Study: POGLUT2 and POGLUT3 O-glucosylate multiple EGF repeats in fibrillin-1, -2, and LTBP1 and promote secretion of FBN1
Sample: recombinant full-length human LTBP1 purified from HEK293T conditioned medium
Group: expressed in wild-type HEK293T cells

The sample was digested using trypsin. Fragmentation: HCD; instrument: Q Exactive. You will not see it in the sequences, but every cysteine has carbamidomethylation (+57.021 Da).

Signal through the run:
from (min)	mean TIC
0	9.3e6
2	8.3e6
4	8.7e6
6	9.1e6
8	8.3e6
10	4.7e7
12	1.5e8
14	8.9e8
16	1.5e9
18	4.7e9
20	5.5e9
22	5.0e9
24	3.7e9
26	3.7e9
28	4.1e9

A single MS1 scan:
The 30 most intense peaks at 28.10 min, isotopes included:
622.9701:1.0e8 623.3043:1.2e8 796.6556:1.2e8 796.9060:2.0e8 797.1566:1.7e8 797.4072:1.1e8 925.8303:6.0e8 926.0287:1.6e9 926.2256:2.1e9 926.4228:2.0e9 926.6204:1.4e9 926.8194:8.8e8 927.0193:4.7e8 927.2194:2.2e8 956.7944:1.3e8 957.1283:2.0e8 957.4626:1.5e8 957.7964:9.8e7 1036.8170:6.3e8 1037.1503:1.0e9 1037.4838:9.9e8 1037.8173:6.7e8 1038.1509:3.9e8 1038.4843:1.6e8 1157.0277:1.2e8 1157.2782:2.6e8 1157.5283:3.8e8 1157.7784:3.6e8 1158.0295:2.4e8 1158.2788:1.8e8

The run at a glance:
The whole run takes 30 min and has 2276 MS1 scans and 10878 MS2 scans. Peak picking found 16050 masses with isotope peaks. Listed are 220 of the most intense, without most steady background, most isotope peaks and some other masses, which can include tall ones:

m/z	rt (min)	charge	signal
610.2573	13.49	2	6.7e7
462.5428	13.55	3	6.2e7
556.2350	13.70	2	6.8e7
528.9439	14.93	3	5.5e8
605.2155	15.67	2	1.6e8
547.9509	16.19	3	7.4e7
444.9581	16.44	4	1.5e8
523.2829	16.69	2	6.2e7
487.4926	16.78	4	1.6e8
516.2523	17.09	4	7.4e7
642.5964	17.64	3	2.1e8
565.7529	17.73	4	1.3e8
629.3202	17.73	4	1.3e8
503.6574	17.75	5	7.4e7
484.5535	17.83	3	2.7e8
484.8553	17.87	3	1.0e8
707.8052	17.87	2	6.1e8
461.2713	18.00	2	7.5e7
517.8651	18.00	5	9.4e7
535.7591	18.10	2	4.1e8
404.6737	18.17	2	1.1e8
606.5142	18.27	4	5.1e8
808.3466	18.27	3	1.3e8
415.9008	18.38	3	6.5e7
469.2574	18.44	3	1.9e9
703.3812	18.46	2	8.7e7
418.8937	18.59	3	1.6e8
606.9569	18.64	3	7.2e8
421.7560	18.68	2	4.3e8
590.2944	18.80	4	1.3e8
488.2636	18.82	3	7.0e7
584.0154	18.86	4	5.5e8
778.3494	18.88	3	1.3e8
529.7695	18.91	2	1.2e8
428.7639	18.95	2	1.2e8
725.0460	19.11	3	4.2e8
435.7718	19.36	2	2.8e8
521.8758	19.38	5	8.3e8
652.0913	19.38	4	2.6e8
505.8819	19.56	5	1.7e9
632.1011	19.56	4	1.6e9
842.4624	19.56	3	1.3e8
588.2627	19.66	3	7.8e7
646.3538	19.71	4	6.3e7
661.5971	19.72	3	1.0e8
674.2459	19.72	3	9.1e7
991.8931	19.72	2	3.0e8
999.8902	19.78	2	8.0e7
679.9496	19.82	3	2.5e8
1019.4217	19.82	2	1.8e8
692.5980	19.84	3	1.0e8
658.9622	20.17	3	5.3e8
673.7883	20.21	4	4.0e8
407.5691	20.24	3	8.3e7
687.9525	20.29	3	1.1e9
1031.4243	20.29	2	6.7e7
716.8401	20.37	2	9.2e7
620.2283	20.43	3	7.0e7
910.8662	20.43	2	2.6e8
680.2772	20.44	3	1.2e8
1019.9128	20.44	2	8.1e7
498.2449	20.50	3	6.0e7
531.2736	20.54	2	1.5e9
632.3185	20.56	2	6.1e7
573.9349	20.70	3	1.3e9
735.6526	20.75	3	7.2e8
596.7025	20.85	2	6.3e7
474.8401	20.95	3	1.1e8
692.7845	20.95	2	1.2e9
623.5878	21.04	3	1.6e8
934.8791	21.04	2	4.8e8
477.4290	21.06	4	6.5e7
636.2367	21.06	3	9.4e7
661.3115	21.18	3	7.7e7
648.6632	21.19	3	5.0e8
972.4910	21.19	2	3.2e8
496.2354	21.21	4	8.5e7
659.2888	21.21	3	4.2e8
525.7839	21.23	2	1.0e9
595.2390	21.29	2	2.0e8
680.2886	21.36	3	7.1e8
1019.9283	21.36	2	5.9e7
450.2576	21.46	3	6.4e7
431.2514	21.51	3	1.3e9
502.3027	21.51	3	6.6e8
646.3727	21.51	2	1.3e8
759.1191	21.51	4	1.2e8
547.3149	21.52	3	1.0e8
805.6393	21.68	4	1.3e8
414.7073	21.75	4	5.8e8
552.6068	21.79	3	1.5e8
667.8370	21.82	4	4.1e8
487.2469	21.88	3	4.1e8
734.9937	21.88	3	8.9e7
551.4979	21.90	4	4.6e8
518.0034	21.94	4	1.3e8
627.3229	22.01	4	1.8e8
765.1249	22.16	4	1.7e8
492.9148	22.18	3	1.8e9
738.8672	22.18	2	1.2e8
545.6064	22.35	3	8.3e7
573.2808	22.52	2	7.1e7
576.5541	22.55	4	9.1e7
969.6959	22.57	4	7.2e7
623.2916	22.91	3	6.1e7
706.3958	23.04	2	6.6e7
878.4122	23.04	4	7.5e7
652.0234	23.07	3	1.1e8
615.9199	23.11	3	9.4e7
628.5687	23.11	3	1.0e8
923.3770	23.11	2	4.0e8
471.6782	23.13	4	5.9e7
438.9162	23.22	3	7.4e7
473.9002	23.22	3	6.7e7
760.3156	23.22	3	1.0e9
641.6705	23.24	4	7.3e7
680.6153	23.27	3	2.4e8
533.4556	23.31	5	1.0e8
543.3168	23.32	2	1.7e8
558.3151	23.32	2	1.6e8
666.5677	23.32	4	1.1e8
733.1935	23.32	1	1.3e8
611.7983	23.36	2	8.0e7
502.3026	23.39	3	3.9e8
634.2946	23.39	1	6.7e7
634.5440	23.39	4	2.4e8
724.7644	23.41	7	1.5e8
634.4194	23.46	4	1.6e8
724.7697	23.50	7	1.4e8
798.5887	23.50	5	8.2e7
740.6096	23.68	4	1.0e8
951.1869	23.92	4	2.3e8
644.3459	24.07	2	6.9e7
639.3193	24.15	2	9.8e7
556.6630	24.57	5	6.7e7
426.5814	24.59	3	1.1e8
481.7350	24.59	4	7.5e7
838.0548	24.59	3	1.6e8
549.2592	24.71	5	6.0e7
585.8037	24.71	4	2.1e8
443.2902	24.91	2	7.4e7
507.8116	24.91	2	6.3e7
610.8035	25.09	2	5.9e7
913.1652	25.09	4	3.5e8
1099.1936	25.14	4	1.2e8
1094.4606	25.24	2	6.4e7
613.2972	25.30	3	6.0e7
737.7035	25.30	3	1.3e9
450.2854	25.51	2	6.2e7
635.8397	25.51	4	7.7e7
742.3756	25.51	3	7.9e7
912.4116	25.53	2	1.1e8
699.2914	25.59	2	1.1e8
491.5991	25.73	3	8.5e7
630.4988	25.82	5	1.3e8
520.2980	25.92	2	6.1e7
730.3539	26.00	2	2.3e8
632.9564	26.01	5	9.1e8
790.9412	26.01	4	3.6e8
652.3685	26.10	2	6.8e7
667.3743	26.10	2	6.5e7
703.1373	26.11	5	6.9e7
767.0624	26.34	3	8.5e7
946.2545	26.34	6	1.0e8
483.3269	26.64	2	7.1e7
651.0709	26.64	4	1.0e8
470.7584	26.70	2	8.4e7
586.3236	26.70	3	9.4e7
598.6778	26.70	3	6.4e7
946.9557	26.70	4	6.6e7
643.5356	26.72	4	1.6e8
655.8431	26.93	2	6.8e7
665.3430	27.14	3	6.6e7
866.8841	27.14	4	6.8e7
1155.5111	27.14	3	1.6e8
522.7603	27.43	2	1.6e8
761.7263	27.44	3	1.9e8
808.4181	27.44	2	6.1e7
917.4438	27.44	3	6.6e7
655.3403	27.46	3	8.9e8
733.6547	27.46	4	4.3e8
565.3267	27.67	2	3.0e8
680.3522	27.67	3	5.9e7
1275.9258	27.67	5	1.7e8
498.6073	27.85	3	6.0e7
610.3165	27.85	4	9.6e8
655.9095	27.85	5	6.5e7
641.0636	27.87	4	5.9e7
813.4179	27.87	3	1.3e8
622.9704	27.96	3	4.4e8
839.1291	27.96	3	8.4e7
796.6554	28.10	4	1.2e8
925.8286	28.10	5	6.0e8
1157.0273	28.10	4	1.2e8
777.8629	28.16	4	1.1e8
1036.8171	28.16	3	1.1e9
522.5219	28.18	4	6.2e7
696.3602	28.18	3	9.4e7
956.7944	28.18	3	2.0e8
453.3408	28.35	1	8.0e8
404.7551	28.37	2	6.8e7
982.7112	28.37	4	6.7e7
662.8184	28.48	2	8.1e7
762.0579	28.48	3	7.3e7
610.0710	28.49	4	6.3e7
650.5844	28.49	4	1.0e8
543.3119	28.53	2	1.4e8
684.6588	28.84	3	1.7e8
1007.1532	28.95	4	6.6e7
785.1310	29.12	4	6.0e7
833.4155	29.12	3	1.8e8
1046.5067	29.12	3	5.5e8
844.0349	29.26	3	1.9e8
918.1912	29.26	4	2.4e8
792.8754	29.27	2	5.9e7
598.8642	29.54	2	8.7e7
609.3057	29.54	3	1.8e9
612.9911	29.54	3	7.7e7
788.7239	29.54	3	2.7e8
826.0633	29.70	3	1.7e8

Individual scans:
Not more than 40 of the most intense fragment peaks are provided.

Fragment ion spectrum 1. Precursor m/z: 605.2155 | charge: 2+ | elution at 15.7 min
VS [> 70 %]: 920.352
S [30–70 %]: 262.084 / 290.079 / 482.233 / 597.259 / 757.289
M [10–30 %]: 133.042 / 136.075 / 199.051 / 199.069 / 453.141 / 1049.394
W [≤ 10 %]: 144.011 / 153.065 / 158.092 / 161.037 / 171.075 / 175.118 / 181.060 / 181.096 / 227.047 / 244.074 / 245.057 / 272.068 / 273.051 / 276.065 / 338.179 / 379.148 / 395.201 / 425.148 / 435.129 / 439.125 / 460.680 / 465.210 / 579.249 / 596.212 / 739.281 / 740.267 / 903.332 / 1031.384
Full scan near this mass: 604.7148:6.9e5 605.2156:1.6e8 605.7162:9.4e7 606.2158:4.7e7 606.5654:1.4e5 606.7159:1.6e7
Fragment annotation: y1 +R 175.12; y2 +Y 338.18; y3 +G 395.20; y4 +S 482.23; y5 +D 597.26; y6 +C 757.29; y6++ 379.15; y7 +Y 920.35; y7++ 460.68; y8 +E 1049.39; b2 +CE 290.08; b3 +Y 453.14; y1-NH3 158.09; y4-NH3 465.21; y5-H2O 579.25; y6-H2O 739.28; y6-NH3 740.27; y7-NH3 903.33; y8-H2O 1031.38; b2-H2O 272.07; b3-H2O 435.13; a1 133.04; a2 262.08; a3 425.15; prec-H2O++ 596.21; internal CD 276.07; internal YCD 439.13; imm. Y 136.08
Putative IDs:
* CEYCDSGYR [high]

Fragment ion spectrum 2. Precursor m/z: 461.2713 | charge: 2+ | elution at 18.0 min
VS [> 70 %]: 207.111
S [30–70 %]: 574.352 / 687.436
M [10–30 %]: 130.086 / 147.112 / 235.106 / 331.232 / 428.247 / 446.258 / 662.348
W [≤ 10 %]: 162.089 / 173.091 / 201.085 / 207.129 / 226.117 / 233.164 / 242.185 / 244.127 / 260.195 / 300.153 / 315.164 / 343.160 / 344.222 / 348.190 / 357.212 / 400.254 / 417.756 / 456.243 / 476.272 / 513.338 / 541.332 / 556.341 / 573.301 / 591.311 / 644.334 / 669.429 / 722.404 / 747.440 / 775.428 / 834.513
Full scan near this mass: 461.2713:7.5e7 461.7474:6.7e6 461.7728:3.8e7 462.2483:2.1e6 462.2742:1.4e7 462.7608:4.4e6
Fragment annotation: y1 +K 147.11; y2 +L 260.20; y3 +A 331.23; y4 +D 446.26; y5 +K 574.35; y6 +I 687.44; y6++ 344.22; y7++ +F 417.76; b2 +SF 235.11; b3 +I 348.19; b5 +KD 591.31; b6 +A 662.35; b7 +L 775.43; y1-NH3 130.09; y2-H2O 242.19; y4-H2O 428.25; y5-H2O 556.34; y6-H2O 669.43; b5-H2O 573.30; b6-H2O 644.33; a2 207.11; a7 747.44; internal KD 244.13; internal DAL 300.15; internal KDA 315.16; internal IKD 357.21
Putative IDs:
* SFIKDALK [high]

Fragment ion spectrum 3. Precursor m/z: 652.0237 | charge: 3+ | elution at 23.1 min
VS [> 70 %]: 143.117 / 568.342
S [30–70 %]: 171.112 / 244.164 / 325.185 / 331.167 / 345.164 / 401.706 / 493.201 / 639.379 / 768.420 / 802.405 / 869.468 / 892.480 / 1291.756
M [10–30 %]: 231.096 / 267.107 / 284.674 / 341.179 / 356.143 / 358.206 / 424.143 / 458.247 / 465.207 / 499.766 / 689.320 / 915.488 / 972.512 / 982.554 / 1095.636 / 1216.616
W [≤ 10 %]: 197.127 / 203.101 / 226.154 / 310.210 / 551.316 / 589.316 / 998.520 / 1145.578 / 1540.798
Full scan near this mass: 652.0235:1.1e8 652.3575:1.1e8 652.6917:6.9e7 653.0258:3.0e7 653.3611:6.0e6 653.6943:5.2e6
Fragment annotation: y2 +PK 244.16; y3 +N 358.21; y5 +PL 568.34; y5++ 284.67; y6 +A 639.38; y7 +E 768.42; y8 +T 869.47; y9 +L 982.55; y10 +L 1095.64; y12 +PV 1291.76; y16++ 892.48; b2 +VA 171.11; b9 972.51; y2-H2O 226.15; y3-NH3 341.18; y5-NH3 551.32; a2 143.12; internal PV 197.13; internal TE-CO 203.10; internal TE 231.10; internal EH 267.11; internal PVL 310.21; internal PLN 325.19; internal PEE 356.14; internal PEEH 493.20; internal PEEHPV 689.32
Putative IDs:
* VAPEEHPVLLTEAPLNPK [high]

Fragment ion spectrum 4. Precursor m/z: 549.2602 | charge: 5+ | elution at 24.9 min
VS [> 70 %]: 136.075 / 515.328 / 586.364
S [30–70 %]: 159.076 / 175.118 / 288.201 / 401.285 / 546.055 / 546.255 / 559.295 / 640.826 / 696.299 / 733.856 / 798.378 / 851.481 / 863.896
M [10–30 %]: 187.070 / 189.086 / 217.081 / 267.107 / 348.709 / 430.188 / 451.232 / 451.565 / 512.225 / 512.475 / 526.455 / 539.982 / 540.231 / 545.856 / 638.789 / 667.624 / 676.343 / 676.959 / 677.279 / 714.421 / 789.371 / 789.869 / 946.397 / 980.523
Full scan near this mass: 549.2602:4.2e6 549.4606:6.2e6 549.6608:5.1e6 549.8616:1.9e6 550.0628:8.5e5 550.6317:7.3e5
Fragment annotation: y1 +R 175.12; y2 +L 288.20; y3 +L 401.29; y4 +N 515.33; y5 +A 586.36; y6 +Q 714.42; y7 +H 851.48; y8 +E 980.52; y9++ +H 559.30; y10++ +Y 640.83; y11++ +A 676.34; y11+++ 451.23; y12++ +D 733.86; y13++ +E 798.38; y14++ +M 863.90; b2 +DA 187.07; b4 +KD 430.19; b11++ 638.79; b12++ +D 696.30; b16++ 946.40; b17+++ +H 676.96; y13-H2O++ 789.37; y13-NH3++ 789.87; a2 159.08; prec-NH3^5 545.86; internal ES-CO 189.09; internal ES 217.08; internal HE 267.11; imm. Y 136.08; y11+++ M+1 451.57; prec-NH3^5 M+1 546.06; prec-NH3^5 M+2 546.26
Putative IDs:
* DAKDKLESEMEDAYHEHQANLLR [high]

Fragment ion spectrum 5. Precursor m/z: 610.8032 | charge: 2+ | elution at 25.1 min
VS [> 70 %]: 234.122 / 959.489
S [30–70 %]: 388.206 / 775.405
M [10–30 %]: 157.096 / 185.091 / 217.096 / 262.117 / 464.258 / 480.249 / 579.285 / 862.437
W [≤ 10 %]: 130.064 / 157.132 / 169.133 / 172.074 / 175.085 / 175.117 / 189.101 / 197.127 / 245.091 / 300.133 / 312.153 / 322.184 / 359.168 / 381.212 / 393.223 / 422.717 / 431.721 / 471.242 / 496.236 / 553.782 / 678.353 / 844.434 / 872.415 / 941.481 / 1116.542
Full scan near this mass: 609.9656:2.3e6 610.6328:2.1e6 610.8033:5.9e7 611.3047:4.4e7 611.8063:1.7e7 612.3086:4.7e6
Fragment annotation: y1 +R 175.12; y2 +F 322.18; y3 +A 393.22; y4 +A 464.26; y5 +D 579.29; y6 +V 678.35; y7 +P 775.41; y7++ 388.21; y8 +S 862.44; y8++ 431.72; y9 +P 959.49; y9++ 480.25; y10++ +F 553.78; b2 +NF 262.12; b3 +P 359.17; y8-H2O++ 422.72; y9-H2O 941.48; y9-H2O++ 471.24; b2-NH3 245.09; a2 234.12; internal PS-CO 157.10; internal PV-CO 169.13; internal PS 185.09; internal PV 197.13; internal PVD 312.15; internal PSPV 381.21; internal PSPVD 496.24
Putative IDs:
* NFPSPVDAAFR [high]

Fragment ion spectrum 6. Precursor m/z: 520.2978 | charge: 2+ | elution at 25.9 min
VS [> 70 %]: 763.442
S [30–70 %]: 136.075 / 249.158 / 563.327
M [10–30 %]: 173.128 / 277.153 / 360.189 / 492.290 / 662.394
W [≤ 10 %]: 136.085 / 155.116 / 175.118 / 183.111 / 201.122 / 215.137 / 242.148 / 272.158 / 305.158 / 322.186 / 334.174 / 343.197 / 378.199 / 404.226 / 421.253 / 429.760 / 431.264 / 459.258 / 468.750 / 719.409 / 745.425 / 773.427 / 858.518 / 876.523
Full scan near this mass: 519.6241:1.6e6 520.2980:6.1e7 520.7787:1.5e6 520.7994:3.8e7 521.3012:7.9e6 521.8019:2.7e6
Fragment annotation: y1 +R 175.12; y2 +F 322.19; y3 +V 421.25; y4 +A 492.29; y5 +A 563.33; y6 +V 662.39; y7 +T 763.44; y8 +L 876.52; b2 +YL 277.15; b3 +T 378.20; y2-NH3 305.16; y3-NH3 404.23; y7-H2O 745.43; y8-H2O 858.52; y8-H2O++ 429.76; b3-H2O 360.19; b4-H2O 459.26; a2 249.16; internal TV-CO 173.13; internal TV-H2O 183.11; internal TV 201.12; internal LT 215.14; internal VAA 242.15; internal TVA 272.16; internal TVAA 343.20; imm. Y 136.08
Putative IDs:
* YLTVAAVFR [high]

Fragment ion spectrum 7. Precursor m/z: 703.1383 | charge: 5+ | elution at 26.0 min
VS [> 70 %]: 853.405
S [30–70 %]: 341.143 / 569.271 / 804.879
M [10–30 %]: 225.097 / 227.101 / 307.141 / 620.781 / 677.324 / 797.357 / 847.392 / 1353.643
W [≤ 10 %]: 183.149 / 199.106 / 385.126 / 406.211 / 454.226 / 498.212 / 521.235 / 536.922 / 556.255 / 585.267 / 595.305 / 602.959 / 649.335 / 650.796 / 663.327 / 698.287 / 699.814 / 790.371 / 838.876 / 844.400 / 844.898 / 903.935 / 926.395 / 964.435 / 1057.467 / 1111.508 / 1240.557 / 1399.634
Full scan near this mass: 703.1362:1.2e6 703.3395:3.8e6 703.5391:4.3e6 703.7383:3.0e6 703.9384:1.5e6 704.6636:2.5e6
Fragment annotation: y2 +CK 307.14; y3 +V 406.21; y4 +D 521.24; y5 +K 649.34; y8 +AED 964.44; y9 +F 1111.51; y9++ 556.26; y12++ +TAD 699.81; y14++ +PL 804.88; y14+++ 536.92; y15++ +P 853.41; y15+++ 569.27; b2 +SH 225.10; b3 +C 385.13; b4 +I 498.21; b6 +AE 698.29; b7 +V 797.36; b8 +E 926.40; b10++ +KD 585.27; b11 +A 1240.56; b11++ 620.78; b12 +I 1353.64; b12++ 677.32; b14++ +PE 790.37; b15++ +N 847.39; b16++ +L 903.94; b16+++ 602.96; y15-H2O++ 844.40; y15-NH3++ 844.90; b15-NH3++ 838.88; internal PE-CO 199.11; internal PE 227.10; internal PEN 341.14; internal IPEN 454.23; internal PPLTAD 595.31
Putative IDs:
* SHCIAEVEKDAIPENLPPLTADFAEDKDVCK [high]

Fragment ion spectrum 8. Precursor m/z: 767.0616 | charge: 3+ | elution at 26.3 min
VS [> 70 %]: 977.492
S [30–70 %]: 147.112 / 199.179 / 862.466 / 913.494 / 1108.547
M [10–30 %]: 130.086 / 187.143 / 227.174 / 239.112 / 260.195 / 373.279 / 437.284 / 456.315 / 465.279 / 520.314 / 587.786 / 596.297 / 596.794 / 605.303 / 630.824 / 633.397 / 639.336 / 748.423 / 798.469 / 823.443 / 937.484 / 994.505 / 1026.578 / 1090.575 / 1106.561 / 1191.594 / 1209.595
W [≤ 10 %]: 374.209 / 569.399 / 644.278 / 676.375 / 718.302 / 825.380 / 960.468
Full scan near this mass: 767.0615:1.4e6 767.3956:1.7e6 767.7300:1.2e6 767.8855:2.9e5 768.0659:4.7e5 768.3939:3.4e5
Fragment annotation: y1 +K 147.11; y2 +I 260.20; y3 +L 373.28; y3++ 187.14; y4 +M(ox) 520.31; y5 +I 633.40; y6 +D 748.42; y7 +N 862.47; y8 +D 977.49; y9 +L 1090.58; b2 +II 227.17; b4 +TH 465.28; b6 +PN 676.38; b7 +F 823.44; b8 +N 937.48; b9 +G 994.51; b10 +N 1108.55; b11 +T 1209.60; b11++ 605.30; y1-NH3 130.09; y4-CH4SO 456.32; y5-CH4SO 569.40; y7-CH4SO 798.47; y8-CH4SO 913.49; y8-NH3 960.47; y9-CH4SO 1026.58; b11-H2O 1191.59; b11-H2O++ 596.30; b11-NH3++ 596.79; b15-NH3++ 825.38; a2 199.18; a4 437.28; internal TH 239.11; internal IM(ox)L 374.21; internal PNFNGN 644.28
Putative IDs:
* IITHPNFNGNTLDNDIM(ox)LIK [high]

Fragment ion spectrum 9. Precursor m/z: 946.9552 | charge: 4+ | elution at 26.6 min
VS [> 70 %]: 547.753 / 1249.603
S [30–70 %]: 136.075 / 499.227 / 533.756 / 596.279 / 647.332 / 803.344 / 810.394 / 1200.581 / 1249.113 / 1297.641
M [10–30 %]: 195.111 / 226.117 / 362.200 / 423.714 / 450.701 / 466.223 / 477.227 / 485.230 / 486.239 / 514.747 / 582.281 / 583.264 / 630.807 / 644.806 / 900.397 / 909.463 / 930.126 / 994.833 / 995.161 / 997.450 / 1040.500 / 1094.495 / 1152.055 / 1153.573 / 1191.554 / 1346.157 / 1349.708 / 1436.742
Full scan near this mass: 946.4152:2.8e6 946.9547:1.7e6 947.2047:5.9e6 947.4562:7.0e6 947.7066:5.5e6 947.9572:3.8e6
Fragment annotation: y3 +QSK 362.20; y4 +D 477.23; y6 +GL 647.33; y7 +Y 810.39; y8 +V 909.46; y9 +M 1040.50; y10 +L 1153.57; y12 +PV 1349.71; y13 +S 1436.74; y21++ 1152.06; y22++ +P 1200.58; y23++ +P 1249.11; y24++ +P 1297.64; y25++ +P 1346.16; y26+++ +P 930.13; y28+++ +PP 994.83; b7 803.34; b8 +P 900.40; b8++ 450.70; b9 +P 997.45; b9++ 499.23; b10 +P 1094.50; b10++ 547.75; b11 +P 1191.55; b11++ 596.28; b12++ +P 644.81; internal PP 195.11; internal PQ 226.12; imm. Y 136.08; y28+++ M+1 995.16
Putative IDs:
* YGPQYGHPPPPPPPPEYGPHADSPVLMVYGLDQSK [high]

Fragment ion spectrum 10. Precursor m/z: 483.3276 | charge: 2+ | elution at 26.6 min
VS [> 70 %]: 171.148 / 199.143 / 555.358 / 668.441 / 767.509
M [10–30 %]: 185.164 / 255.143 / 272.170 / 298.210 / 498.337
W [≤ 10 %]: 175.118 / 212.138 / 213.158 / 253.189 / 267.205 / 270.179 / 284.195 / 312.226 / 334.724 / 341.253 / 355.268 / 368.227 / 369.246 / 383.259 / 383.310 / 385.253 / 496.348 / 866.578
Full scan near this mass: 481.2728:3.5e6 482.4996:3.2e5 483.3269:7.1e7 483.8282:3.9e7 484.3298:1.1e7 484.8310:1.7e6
Fragment annotation: y1 +R 175.12; y2 +P 272.17; y3 +L 385.25; y4 +L 498.34; y5 +G 555.36; y6 +L 668.44; y6++ 334.72; y7 +V 767.51; y8 +V 866.58; b2 +VV 199.14; b3 +V 298.21; y2-NH3 255.14; y3-NH3 368.23; a2 171.15; internal VL-CO 185.16; internal VL 213.16; internal VLG 270.18; internal LGL 284.20; internal VVL 312.23; internal VVLG 369.25
Putative IDs:
* VVVLGLLPR [high]

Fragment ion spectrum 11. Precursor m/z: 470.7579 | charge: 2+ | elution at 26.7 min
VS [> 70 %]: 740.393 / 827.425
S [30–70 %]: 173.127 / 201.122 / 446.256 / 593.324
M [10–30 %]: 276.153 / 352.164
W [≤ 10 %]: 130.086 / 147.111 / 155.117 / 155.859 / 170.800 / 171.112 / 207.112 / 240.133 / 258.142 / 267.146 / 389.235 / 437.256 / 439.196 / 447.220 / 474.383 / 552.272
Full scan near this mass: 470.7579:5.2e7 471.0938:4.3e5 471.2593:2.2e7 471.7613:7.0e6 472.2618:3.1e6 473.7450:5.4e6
Fragment annotation: y1 +K 147.11; y2 +E 276.15; y3 +L 389.24; y4 +G 446.26; y5 +F 593.32; y6 +F 740.39; y7 +S 827.43; b2 +LS 201.12; b5 +FFG 552.27; y1-NH3 130.09; y2-H2O 258.14; a2 173.13; internal GL 171.11; internal FFG 352.16; internal SFFG 439.20; internal FGLE 447.22
Putative IDs:
* LSFFGLEK [high]

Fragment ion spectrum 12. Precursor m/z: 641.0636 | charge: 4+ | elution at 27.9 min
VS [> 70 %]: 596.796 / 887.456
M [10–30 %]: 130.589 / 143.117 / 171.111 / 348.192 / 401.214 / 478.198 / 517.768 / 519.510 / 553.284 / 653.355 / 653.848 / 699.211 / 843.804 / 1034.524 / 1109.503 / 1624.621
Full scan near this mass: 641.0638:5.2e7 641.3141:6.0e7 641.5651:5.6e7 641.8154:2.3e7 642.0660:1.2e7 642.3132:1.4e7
Fragment annotation: y3 +PER 401.21; y8 887.46; y9 +F 1034.52; y9++ 517.77; y10++ +A 553.28; y11++ +S 596.80; b2 +VA 171.11; b10 1109.50; a2 143.12; internal FLS 348.19
Putative IDs:
* VANILHDDCAFLSAFGDVSKPER [fairly high]

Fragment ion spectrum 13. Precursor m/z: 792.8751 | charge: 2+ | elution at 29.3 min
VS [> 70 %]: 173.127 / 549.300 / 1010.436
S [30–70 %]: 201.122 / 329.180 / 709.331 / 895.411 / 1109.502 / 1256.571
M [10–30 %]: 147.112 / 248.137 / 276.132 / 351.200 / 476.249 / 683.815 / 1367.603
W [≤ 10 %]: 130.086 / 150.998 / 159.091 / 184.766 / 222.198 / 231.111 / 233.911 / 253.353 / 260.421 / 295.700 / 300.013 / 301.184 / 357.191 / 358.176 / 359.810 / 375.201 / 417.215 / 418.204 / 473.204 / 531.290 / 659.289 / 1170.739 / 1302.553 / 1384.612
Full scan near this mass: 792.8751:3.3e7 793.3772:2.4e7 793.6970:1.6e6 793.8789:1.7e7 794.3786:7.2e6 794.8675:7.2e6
Fragment annotation: y1 +K 147.11; y3 +GF 351.20; y5 +PT 549.30; y6 +C 709.33; y7 +W 895.41; y8 +D 1010.44; y9 +V 1109.50; y10 +F 1256.57; b2 +SI 201.12; b3 +Q 329.18; b4 +F 476.25; y1-NH3 130.09; y5-H2O 531.29; y11-NH3 1367.60; y11-H2O++ 683.82; a2 173.13; a3 301.18; internal QF-CO 248.14; internal QF 276.13; internal QFV 375.20; imm. W 159.09
Putative IDs:
* SIQFVDWCPTGFK [high]

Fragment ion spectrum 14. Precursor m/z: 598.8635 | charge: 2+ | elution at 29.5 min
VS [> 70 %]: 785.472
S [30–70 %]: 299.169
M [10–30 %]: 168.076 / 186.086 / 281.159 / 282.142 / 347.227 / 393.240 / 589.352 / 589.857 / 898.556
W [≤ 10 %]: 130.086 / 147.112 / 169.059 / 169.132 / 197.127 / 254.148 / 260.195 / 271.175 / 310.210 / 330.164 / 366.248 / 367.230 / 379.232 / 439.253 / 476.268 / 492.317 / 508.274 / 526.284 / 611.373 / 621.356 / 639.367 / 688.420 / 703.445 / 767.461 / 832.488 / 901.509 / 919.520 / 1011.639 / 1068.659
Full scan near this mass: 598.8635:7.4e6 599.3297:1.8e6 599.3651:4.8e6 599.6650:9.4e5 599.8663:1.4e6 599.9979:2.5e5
Fragment annotation: y1 +K 147.11; y2 +L 260.20; y3 +S 347.23; y4 +E 476.27; y5 +L 589.35; y6 +V 688.42; y7 +P 785.47; y7++ 393.24; y8 +L 898.56; y9 +L 1011.64; y10 +G 1068.66; b2 +QG 186.09; b3 +L 299.17; y1-NH3 130.09; y7-H2O 767.46; b2-H2O 168.08; b2-NH3 169.06; b3-H2O 281.16; b3-NH3 282.14; b7-H2O 703.45; b8-H2O 832.49; b9-H2O 919.52; a3 271.18; prec-H2O++ 589.86; internal PV-CO 169.13; internal PV 197.13; internal LPV 310.21; internal LES 330.16; internal PVLE 439.25; internal PVLES 526.28; internal PVLESL 639.37
Putative IDs:
* QGLLPVLESLK [high]

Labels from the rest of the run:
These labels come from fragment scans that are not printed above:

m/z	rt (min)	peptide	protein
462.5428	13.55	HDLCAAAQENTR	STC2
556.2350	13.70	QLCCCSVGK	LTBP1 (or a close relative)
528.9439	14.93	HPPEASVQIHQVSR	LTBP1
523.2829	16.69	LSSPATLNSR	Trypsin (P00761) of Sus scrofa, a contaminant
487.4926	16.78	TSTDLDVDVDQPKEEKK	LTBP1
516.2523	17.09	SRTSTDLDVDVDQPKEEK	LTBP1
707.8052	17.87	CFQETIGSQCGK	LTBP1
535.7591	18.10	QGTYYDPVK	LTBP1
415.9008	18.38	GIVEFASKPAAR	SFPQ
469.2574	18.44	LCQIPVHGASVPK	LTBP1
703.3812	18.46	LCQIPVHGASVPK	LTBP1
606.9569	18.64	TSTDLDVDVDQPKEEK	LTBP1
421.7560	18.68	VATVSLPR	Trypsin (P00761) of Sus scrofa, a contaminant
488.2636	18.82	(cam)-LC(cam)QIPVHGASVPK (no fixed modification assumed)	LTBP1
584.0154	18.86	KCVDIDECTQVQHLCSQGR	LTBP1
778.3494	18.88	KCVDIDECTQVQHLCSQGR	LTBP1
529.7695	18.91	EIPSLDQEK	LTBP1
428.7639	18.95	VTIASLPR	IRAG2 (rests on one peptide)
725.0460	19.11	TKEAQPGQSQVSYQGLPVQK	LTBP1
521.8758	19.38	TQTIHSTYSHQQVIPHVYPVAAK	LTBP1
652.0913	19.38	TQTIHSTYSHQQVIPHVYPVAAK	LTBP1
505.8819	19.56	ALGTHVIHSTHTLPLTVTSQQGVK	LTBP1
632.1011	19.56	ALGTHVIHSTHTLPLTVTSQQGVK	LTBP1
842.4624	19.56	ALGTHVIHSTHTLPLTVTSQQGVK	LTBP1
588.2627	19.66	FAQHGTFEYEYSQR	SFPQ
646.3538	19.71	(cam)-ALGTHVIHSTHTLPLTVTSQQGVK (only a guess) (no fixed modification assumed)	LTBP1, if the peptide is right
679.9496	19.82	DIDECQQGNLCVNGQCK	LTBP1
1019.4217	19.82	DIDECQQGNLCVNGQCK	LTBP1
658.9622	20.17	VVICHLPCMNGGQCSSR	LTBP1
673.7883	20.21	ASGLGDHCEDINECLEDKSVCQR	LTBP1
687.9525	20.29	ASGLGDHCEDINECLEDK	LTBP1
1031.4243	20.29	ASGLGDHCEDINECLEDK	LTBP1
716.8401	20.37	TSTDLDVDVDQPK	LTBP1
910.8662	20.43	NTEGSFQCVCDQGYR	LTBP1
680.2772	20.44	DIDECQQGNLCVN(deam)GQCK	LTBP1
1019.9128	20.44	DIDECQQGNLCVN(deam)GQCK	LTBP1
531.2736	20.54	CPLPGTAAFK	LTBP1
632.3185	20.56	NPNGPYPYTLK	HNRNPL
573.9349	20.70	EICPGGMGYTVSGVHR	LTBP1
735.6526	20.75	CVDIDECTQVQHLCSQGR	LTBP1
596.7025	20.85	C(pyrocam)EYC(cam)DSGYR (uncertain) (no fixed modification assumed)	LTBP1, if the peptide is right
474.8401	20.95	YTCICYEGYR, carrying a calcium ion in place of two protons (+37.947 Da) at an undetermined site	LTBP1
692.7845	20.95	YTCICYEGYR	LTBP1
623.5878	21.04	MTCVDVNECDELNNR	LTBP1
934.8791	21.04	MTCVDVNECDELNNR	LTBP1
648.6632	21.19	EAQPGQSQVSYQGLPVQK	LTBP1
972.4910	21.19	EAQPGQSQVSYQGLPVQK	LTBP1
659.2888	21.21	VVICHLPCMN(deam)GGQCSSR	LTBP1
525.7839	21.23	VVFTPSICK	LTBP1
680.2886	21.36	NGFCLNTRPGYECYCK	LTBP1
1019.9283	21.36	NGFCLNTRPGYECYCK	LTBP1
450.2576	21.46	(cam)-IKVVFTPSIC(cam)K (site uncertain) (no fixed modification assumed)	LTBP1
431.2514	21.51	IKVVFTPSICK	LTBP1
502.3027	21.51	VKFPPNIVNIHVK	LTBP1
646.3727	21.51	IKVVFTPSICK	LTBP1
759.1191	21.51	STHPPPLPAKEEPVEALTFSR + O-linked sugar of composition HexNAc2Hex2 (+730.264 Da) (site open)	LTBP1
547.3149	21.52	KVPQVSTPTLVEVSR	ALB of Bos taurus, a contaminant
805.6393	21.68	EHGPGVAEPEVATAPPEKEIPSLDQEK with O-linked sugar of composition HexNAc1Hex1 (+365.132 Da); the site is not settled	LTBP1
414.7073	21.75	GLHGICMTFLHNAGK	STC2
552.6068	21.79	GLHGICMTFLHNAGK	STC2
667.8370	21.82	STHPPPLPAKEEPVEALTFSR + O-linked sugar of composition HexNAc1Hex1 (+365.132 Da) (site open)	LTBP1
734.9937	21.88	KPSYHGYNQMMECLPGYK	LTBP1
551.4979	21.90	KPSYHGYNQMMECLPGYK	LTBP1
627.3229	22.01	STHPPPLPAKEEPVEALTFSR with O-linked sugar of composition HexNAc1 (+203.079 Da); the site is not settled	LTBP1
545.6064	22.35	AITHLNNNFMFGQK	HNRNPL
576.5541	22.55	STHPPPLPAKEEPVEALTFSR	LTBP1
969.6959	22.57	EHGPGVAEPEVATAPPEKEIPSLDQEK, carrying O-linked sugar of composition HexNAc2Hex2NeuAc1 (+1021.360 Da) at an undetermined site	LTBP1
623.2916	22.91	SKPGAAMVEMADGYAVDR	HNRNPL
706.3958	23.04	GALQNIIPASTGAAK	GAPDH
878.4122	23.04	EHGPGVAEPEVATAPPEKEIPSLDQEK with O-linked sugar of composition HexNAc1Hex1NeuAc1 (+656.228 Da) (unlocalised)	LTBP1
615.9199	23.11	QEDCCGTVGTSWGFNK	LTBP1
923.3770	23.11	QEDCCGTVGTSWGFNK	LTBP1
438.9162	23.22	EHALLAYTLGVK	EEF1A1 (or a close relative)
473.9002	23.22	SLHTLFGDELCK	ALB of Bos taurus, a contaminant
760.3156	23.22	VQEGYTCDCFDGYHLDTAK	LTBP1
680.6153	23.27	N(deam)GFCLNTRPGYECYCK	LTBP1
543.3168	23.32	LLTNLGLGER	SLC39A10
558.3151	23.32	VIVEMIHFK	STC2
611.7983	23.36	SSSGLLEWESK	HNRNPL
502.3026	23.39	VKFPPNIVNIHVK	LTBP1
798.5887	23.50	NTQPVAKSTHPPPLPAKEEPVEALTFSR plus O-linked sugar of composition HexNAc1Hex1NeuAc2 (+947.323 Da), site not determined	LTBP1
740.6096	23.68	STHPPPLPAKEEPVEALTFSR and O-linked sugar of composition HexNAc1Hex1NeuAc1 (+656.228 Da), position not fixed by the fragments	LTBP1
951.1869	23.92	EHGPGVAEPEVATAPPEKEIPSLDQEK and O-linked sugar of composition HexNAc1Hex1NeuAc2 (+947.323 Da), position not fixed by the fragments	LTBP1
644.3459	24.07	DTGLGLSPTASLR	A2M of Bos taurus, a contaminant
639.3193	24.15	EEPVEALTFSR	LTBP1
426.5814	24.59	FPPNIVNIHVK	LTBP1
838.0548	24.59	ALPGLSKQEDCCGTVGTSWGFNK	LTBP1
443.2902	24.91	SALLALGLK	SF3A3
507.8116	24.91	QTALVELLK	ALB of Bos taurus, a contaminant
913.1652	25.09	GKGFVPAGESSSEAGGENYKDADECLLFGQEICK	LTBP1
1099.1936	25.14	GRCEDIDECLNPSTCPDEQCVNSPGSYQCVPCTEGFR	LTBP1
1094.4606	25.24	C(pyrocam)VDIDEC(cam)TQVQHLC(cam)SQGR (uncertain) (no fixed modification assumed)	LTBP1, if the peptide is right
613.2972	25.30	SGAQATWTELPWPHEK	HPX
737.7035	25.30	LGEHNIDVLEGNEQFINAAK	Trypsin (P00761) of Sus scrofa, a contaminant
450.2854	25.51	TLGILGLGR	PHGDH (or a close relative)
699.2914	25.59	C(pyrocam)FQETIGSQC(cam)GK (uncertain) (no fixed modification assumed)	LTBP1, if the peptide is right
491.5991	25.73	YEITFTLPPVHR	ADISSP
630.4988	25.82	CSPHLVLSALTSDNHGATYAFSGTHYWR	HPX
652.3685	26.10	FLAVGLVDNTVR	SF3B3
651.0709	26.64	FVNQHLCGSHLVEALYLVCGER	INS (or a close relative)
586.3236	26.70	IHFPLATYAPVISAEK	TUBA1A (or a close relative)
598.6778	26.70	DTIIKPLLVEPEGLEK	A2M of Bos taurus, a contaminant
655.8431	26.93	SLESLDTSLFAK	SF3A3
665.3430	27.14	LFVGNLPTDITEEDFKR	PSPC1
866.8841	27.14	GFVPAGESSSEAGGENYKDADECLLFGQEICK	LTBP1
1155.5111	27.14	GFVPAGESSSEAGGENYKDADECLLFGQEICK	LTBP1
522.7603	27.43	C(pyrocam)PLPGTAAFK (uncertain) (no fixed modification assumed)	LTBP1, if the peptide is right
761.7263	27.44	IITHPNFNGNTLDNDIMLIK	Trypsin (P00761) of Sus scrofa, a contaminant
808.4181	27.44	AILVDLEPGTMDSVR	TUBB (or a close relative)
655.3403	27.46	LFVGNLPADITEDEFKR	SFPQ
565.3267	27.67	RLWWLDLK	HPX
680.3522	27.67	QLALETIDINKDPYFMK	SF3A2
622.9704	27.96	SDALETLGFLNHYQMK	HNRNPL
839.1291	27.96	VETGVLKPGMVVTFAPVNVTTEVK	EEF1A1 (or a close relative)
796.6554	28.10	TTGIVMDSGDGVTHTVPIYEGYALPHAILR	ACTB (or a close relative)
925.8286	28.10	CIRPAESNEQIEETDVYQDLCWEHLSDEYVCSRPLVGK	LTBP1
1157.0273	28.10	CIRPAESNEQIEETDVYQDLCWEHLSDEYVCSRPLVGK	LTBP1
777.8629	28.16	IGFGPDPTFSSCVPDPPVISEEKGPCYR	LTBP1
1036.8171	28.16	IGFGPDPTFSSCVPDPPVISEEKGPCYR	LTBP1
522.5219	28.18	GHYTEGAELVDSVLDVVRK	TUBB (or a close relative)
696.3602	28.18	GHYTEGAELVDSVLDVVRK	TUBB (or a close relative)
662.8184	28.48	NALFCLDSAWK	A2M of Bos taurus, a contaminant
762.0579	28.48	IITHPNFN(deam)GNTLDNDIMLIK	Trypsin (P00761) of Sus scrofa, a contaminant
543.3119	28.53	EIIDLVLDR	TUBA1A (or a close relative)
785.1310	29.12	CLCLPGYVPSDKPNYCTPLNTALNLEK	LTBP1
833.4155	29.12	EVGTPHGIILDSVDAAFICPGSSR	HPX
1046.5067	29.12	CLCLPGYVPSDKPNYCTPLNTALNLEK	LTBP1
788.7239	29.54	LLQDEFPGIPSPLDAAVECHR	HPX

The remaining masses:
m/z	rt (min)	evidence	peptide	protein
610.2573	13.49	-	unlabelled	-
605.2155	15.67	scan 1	CEYCDSGYR	LTBP1
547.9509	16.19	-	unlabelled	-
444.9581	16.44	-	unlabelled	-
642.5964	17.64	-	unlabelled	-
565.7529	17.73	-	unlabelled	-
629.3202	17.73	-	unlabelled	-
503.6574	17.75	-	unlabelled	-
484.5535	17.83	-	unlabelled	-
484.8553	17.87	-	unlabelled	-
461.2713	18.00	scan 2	SFIKDALK	STC2
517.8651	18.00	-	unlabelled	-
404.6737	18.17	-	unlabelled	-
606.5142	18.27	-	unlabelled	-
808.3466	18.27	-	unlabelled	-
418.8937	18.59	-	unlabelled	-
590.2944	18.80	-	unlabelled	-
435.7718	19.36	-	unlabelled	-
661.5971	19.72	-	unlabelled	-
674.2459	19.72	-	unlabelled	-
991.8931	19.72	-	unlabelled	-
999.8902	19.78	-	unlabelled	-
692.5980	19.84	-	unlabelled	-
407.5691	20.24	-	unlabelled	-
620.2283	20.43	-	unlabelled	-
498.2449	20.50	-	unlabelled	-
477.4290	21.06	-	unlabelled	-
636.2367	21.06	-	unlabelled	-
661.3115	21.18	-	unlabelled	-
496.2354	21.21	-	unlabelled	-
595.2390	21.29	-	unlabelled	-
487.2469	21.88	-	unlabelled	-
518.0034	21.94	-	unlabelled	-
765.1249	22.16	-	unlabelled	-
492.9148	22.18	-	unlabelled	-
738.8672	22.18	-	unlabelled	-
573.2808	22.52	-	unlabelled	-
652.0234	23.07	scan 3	VAPEEHPVLLTEAPLNPK	ACTB (or a close relative)
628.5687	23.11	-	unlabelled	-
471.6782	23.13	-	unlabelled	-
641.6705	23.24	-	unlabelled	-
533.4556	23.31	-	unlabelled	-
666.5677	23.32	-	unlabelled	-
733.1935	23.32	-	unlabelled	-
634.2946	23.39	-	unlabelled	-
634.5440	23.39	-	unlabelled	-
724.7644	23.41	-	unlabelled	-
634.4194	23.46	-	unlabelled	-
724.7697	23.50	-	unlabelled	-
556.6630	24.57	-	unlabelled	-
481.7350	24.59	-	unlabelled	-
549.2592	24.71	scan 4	DAKDKLESEMEDAYHEHQANLLR	SFPQ
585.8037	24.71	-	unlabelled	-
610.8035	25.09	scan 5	NFPSPVDAAFR	HPX
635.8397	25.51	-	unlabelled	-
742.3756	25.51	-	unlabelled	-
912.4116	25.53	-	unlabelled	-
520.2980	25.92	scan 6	YLTVAAVFR	TUBB (or a close relative)
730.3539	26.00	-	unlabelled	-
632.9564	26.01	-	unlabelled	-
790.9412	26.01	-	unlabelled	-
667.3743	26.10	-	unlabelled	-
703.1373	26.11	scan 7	SHCIAEVEKDAIPENLPPLTADFAEDKDVCK	ALB of Bos taurus, a contaminant
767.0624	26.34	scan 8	IITHPNFNGNTLDNDIM(ox)LIK	Trypsin (P00761) of Sus scrofa, a contaminant
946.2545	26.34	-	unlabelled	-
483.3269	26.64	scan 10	VVVLGLLPR	PAFAH1B3
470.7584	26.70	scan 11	LSFFGLEK	SLC39A10
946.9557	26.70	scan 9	YGPQYGHPPPPPPPPEYGPHADSPVLMVYGLDQSK	HNRNPL
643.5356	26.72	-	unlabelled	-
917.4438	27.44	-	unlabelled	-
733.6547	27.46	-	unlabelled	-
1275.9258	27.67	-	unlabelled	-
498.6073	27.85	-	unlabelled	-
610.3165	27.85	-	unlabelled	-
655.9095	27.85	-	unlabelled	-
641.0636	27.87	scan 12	VANILHDDCAFLSAFGDVSKPER	ERP44
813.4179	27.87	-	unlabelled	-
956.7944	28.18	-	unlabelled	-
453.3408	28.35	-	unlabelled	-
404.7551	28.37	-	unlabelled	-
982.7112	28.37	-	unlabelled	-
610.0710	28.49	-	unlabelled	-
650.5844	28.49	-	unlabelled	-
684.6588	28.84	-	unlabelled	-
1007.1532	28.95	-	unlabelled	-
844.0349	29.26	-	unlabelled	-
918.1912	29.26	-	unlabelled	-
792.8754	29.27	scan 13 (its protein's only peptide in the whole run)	SIQFVDWCPTGFK	TUBA1B (or a close relative) (rests on one peptide)
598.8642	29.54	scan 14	QGLLPVLESLK	APOA1 of Bos taurus, a contaminant
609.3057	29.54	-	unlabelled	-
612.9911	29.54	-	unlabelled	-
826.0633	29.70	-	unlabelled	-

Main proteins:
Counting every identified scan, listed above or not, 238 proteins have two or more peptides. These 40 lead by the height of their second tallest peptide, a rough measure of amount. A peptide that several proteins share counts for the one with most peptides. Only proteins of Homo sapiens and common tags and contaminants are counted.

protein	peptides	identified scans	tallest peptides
Latent-transforming growth factor beta-binding protein 1 (LTBP1, Q14766)	97	1116	1.9e9 1.7e9 1.5e9
Trypsin (P00761, Sus scrofa), a common contaminant	4	57	1.3e9 4.3e8 2.3e8
Hemopexin (HPX, P02790)	21	82	3.0e8 2.7e8 1.8e8
Stanniocalcin-2 (STC2, O76061)	11	109	5.8e8 1.6e8 7.5e7
Actin, cytoplasmic 1 (ACTB, P60709) (or a close relative)	14	56	1.2e8 1.1e8 6.6e7
Splicing factor, proline- and glutamine-rich (SFPQ, P23246)	33	174	8.9e8 9.8e7 7.8e7
Tubulin alpha-1A chain (TUBA1A, Q71U36) (or a close relative)	17	38	1.4e8 9.4e7 5.8e7
Zinc transporter ZIP10 (SLC39A10, Q9ULF5)	13	34	1.7e8 8.4e7 1.7e7
Heterogeneous nuclear ribonucleoprotein L (HNRNPL, P14866)	20	82	4.4e8 8.3e7 8.0e7
Elongation factor 1-alpha 1 (EEF1A1, P68104) (or a close relative)	14	35	8.4e7 7.4e7 5.0e7
Alpha-2-macroglobulin (A2M, Q7SIH1, Bos taurus), a common contaminant	48	129	8.1e7 6.9e7 6.4e7
Albumin (ALB, P02769, Bos taurus), a common contaminant	30	83	1.0e8 6.9e7 6.7e7
Splicing factor 3A subunit 3 (SF3A3, Q12874)	12	22	7.4e7 6.8e7 2.0e7
Glyceraldehyde-3-phosphate dehydrogenase (GAPDH, P04406)	16	36	1.6e8 6.6e7 4.8e7
Heat shock protein HSP 90-beta (HSP90AB1, P08238)	16	27	6.4e7 6.3e7 4.6e7
Tubulin beta chain (TUBB, P07437)	18	55	9.4e7 6.1e7 6.1e7
Non-POU domain-containing octamer-binding protein (NONO, Q15233)	19	64	5.5e7 5.2e7 4.2e7
Pyruvate kinase PKM (PKM, P14618)	20	42	5.2e7 4.6e7 4.5e7
ATP-dependent RNA helicase DHX15 (DHX15, O43143)	27	49	5.7e7 4.5e7 3.7e7
T-complex protein 1 subunit beta (CCT2, P78371)	15	20	5.0e7 4.5e7 1.8e7
Adipose-secreted signaling protein (ADISSP, Q9GZN8)	8	41	8.5e7 4.4e7 2.2e7
Alpha-1-antiproteinase (SERPINA1, P34955, Bos taurus), a common contaminant	9	14	5.1e7 4.4e7 1.7e7
Splicing factor 3B subunit 3 (SF3B3, Q15393)	24	32	6.8e7 4.3e7 2.3e7
Nidogen-1 (NID1, P14543)	32	64	4.6e7 3.9e7 3.7e7
GTP-binding nuclear protein Ran (RAN, P62826)	9	21	9.6e7 3.9e7 2.4e7
T-complex protein 1 subunit delta (CCT4, P50991)	9	19	5.4e7 3.9e7 3.5e7
Calsyntenin-1 (CLSTN1, O94985)	19	37	4.4e7 3.8e7 2.3e7
Heat shock cognate 71 kDa protein (HSPA8, P11142)	15	36	4.3e7 3.8e7 2.1e7
Apolipoprotein A-I (APOA1, P15497, Bos taurus), a common contaminant	14	22	8.7e7 3.8e7 1.8e7
Cystathionine gamma-lyase (CTH, P32929)	15	26	5.7e7 3.7e7 3.1e7
Protein kinase C-binding protein NELL2 (NELL2, Q99435)	13	14	5.0e7 3.3e7 1.1e7
Insulin (INS, P01308) (or a close relative)	3	8	1.0e8 3.1e7 1.9e7
Elongation factor 2 (EEF2, P13639)	27	64	4.8e7 3.0e7 2.9e7
Splicing factor 3B subunit 1 (SF3B1, O75533)	16	28	2.7e7 2.6e7 2.1e7
T-complex protein 1 subunit gamma (CCT3, P49368)	16	22	3.0e7 2.5e7 1.9e7
Splicing factor 3B subunit 4 (SF3B4, Q15427)	2	3	2.8e7 2.4e7
Splicing factor 1 (SF1, Q15637)	13	33	3.0e7 2.3e7 1.5e7
Transcription intermediary factor 1-beta (TRIM28, Q13263)	11	15	2.9e7 2.3e7 1.2e7
RuvB-like 1 (RUVBL1, Q9Y265)	8	9	2.4e7 2.3e7 1.4e7
Hemoglobin subunit beta (HBB, P02070, Bos taurus), a common contaminant	8	13	5.4e7 2.2e7 1.5e7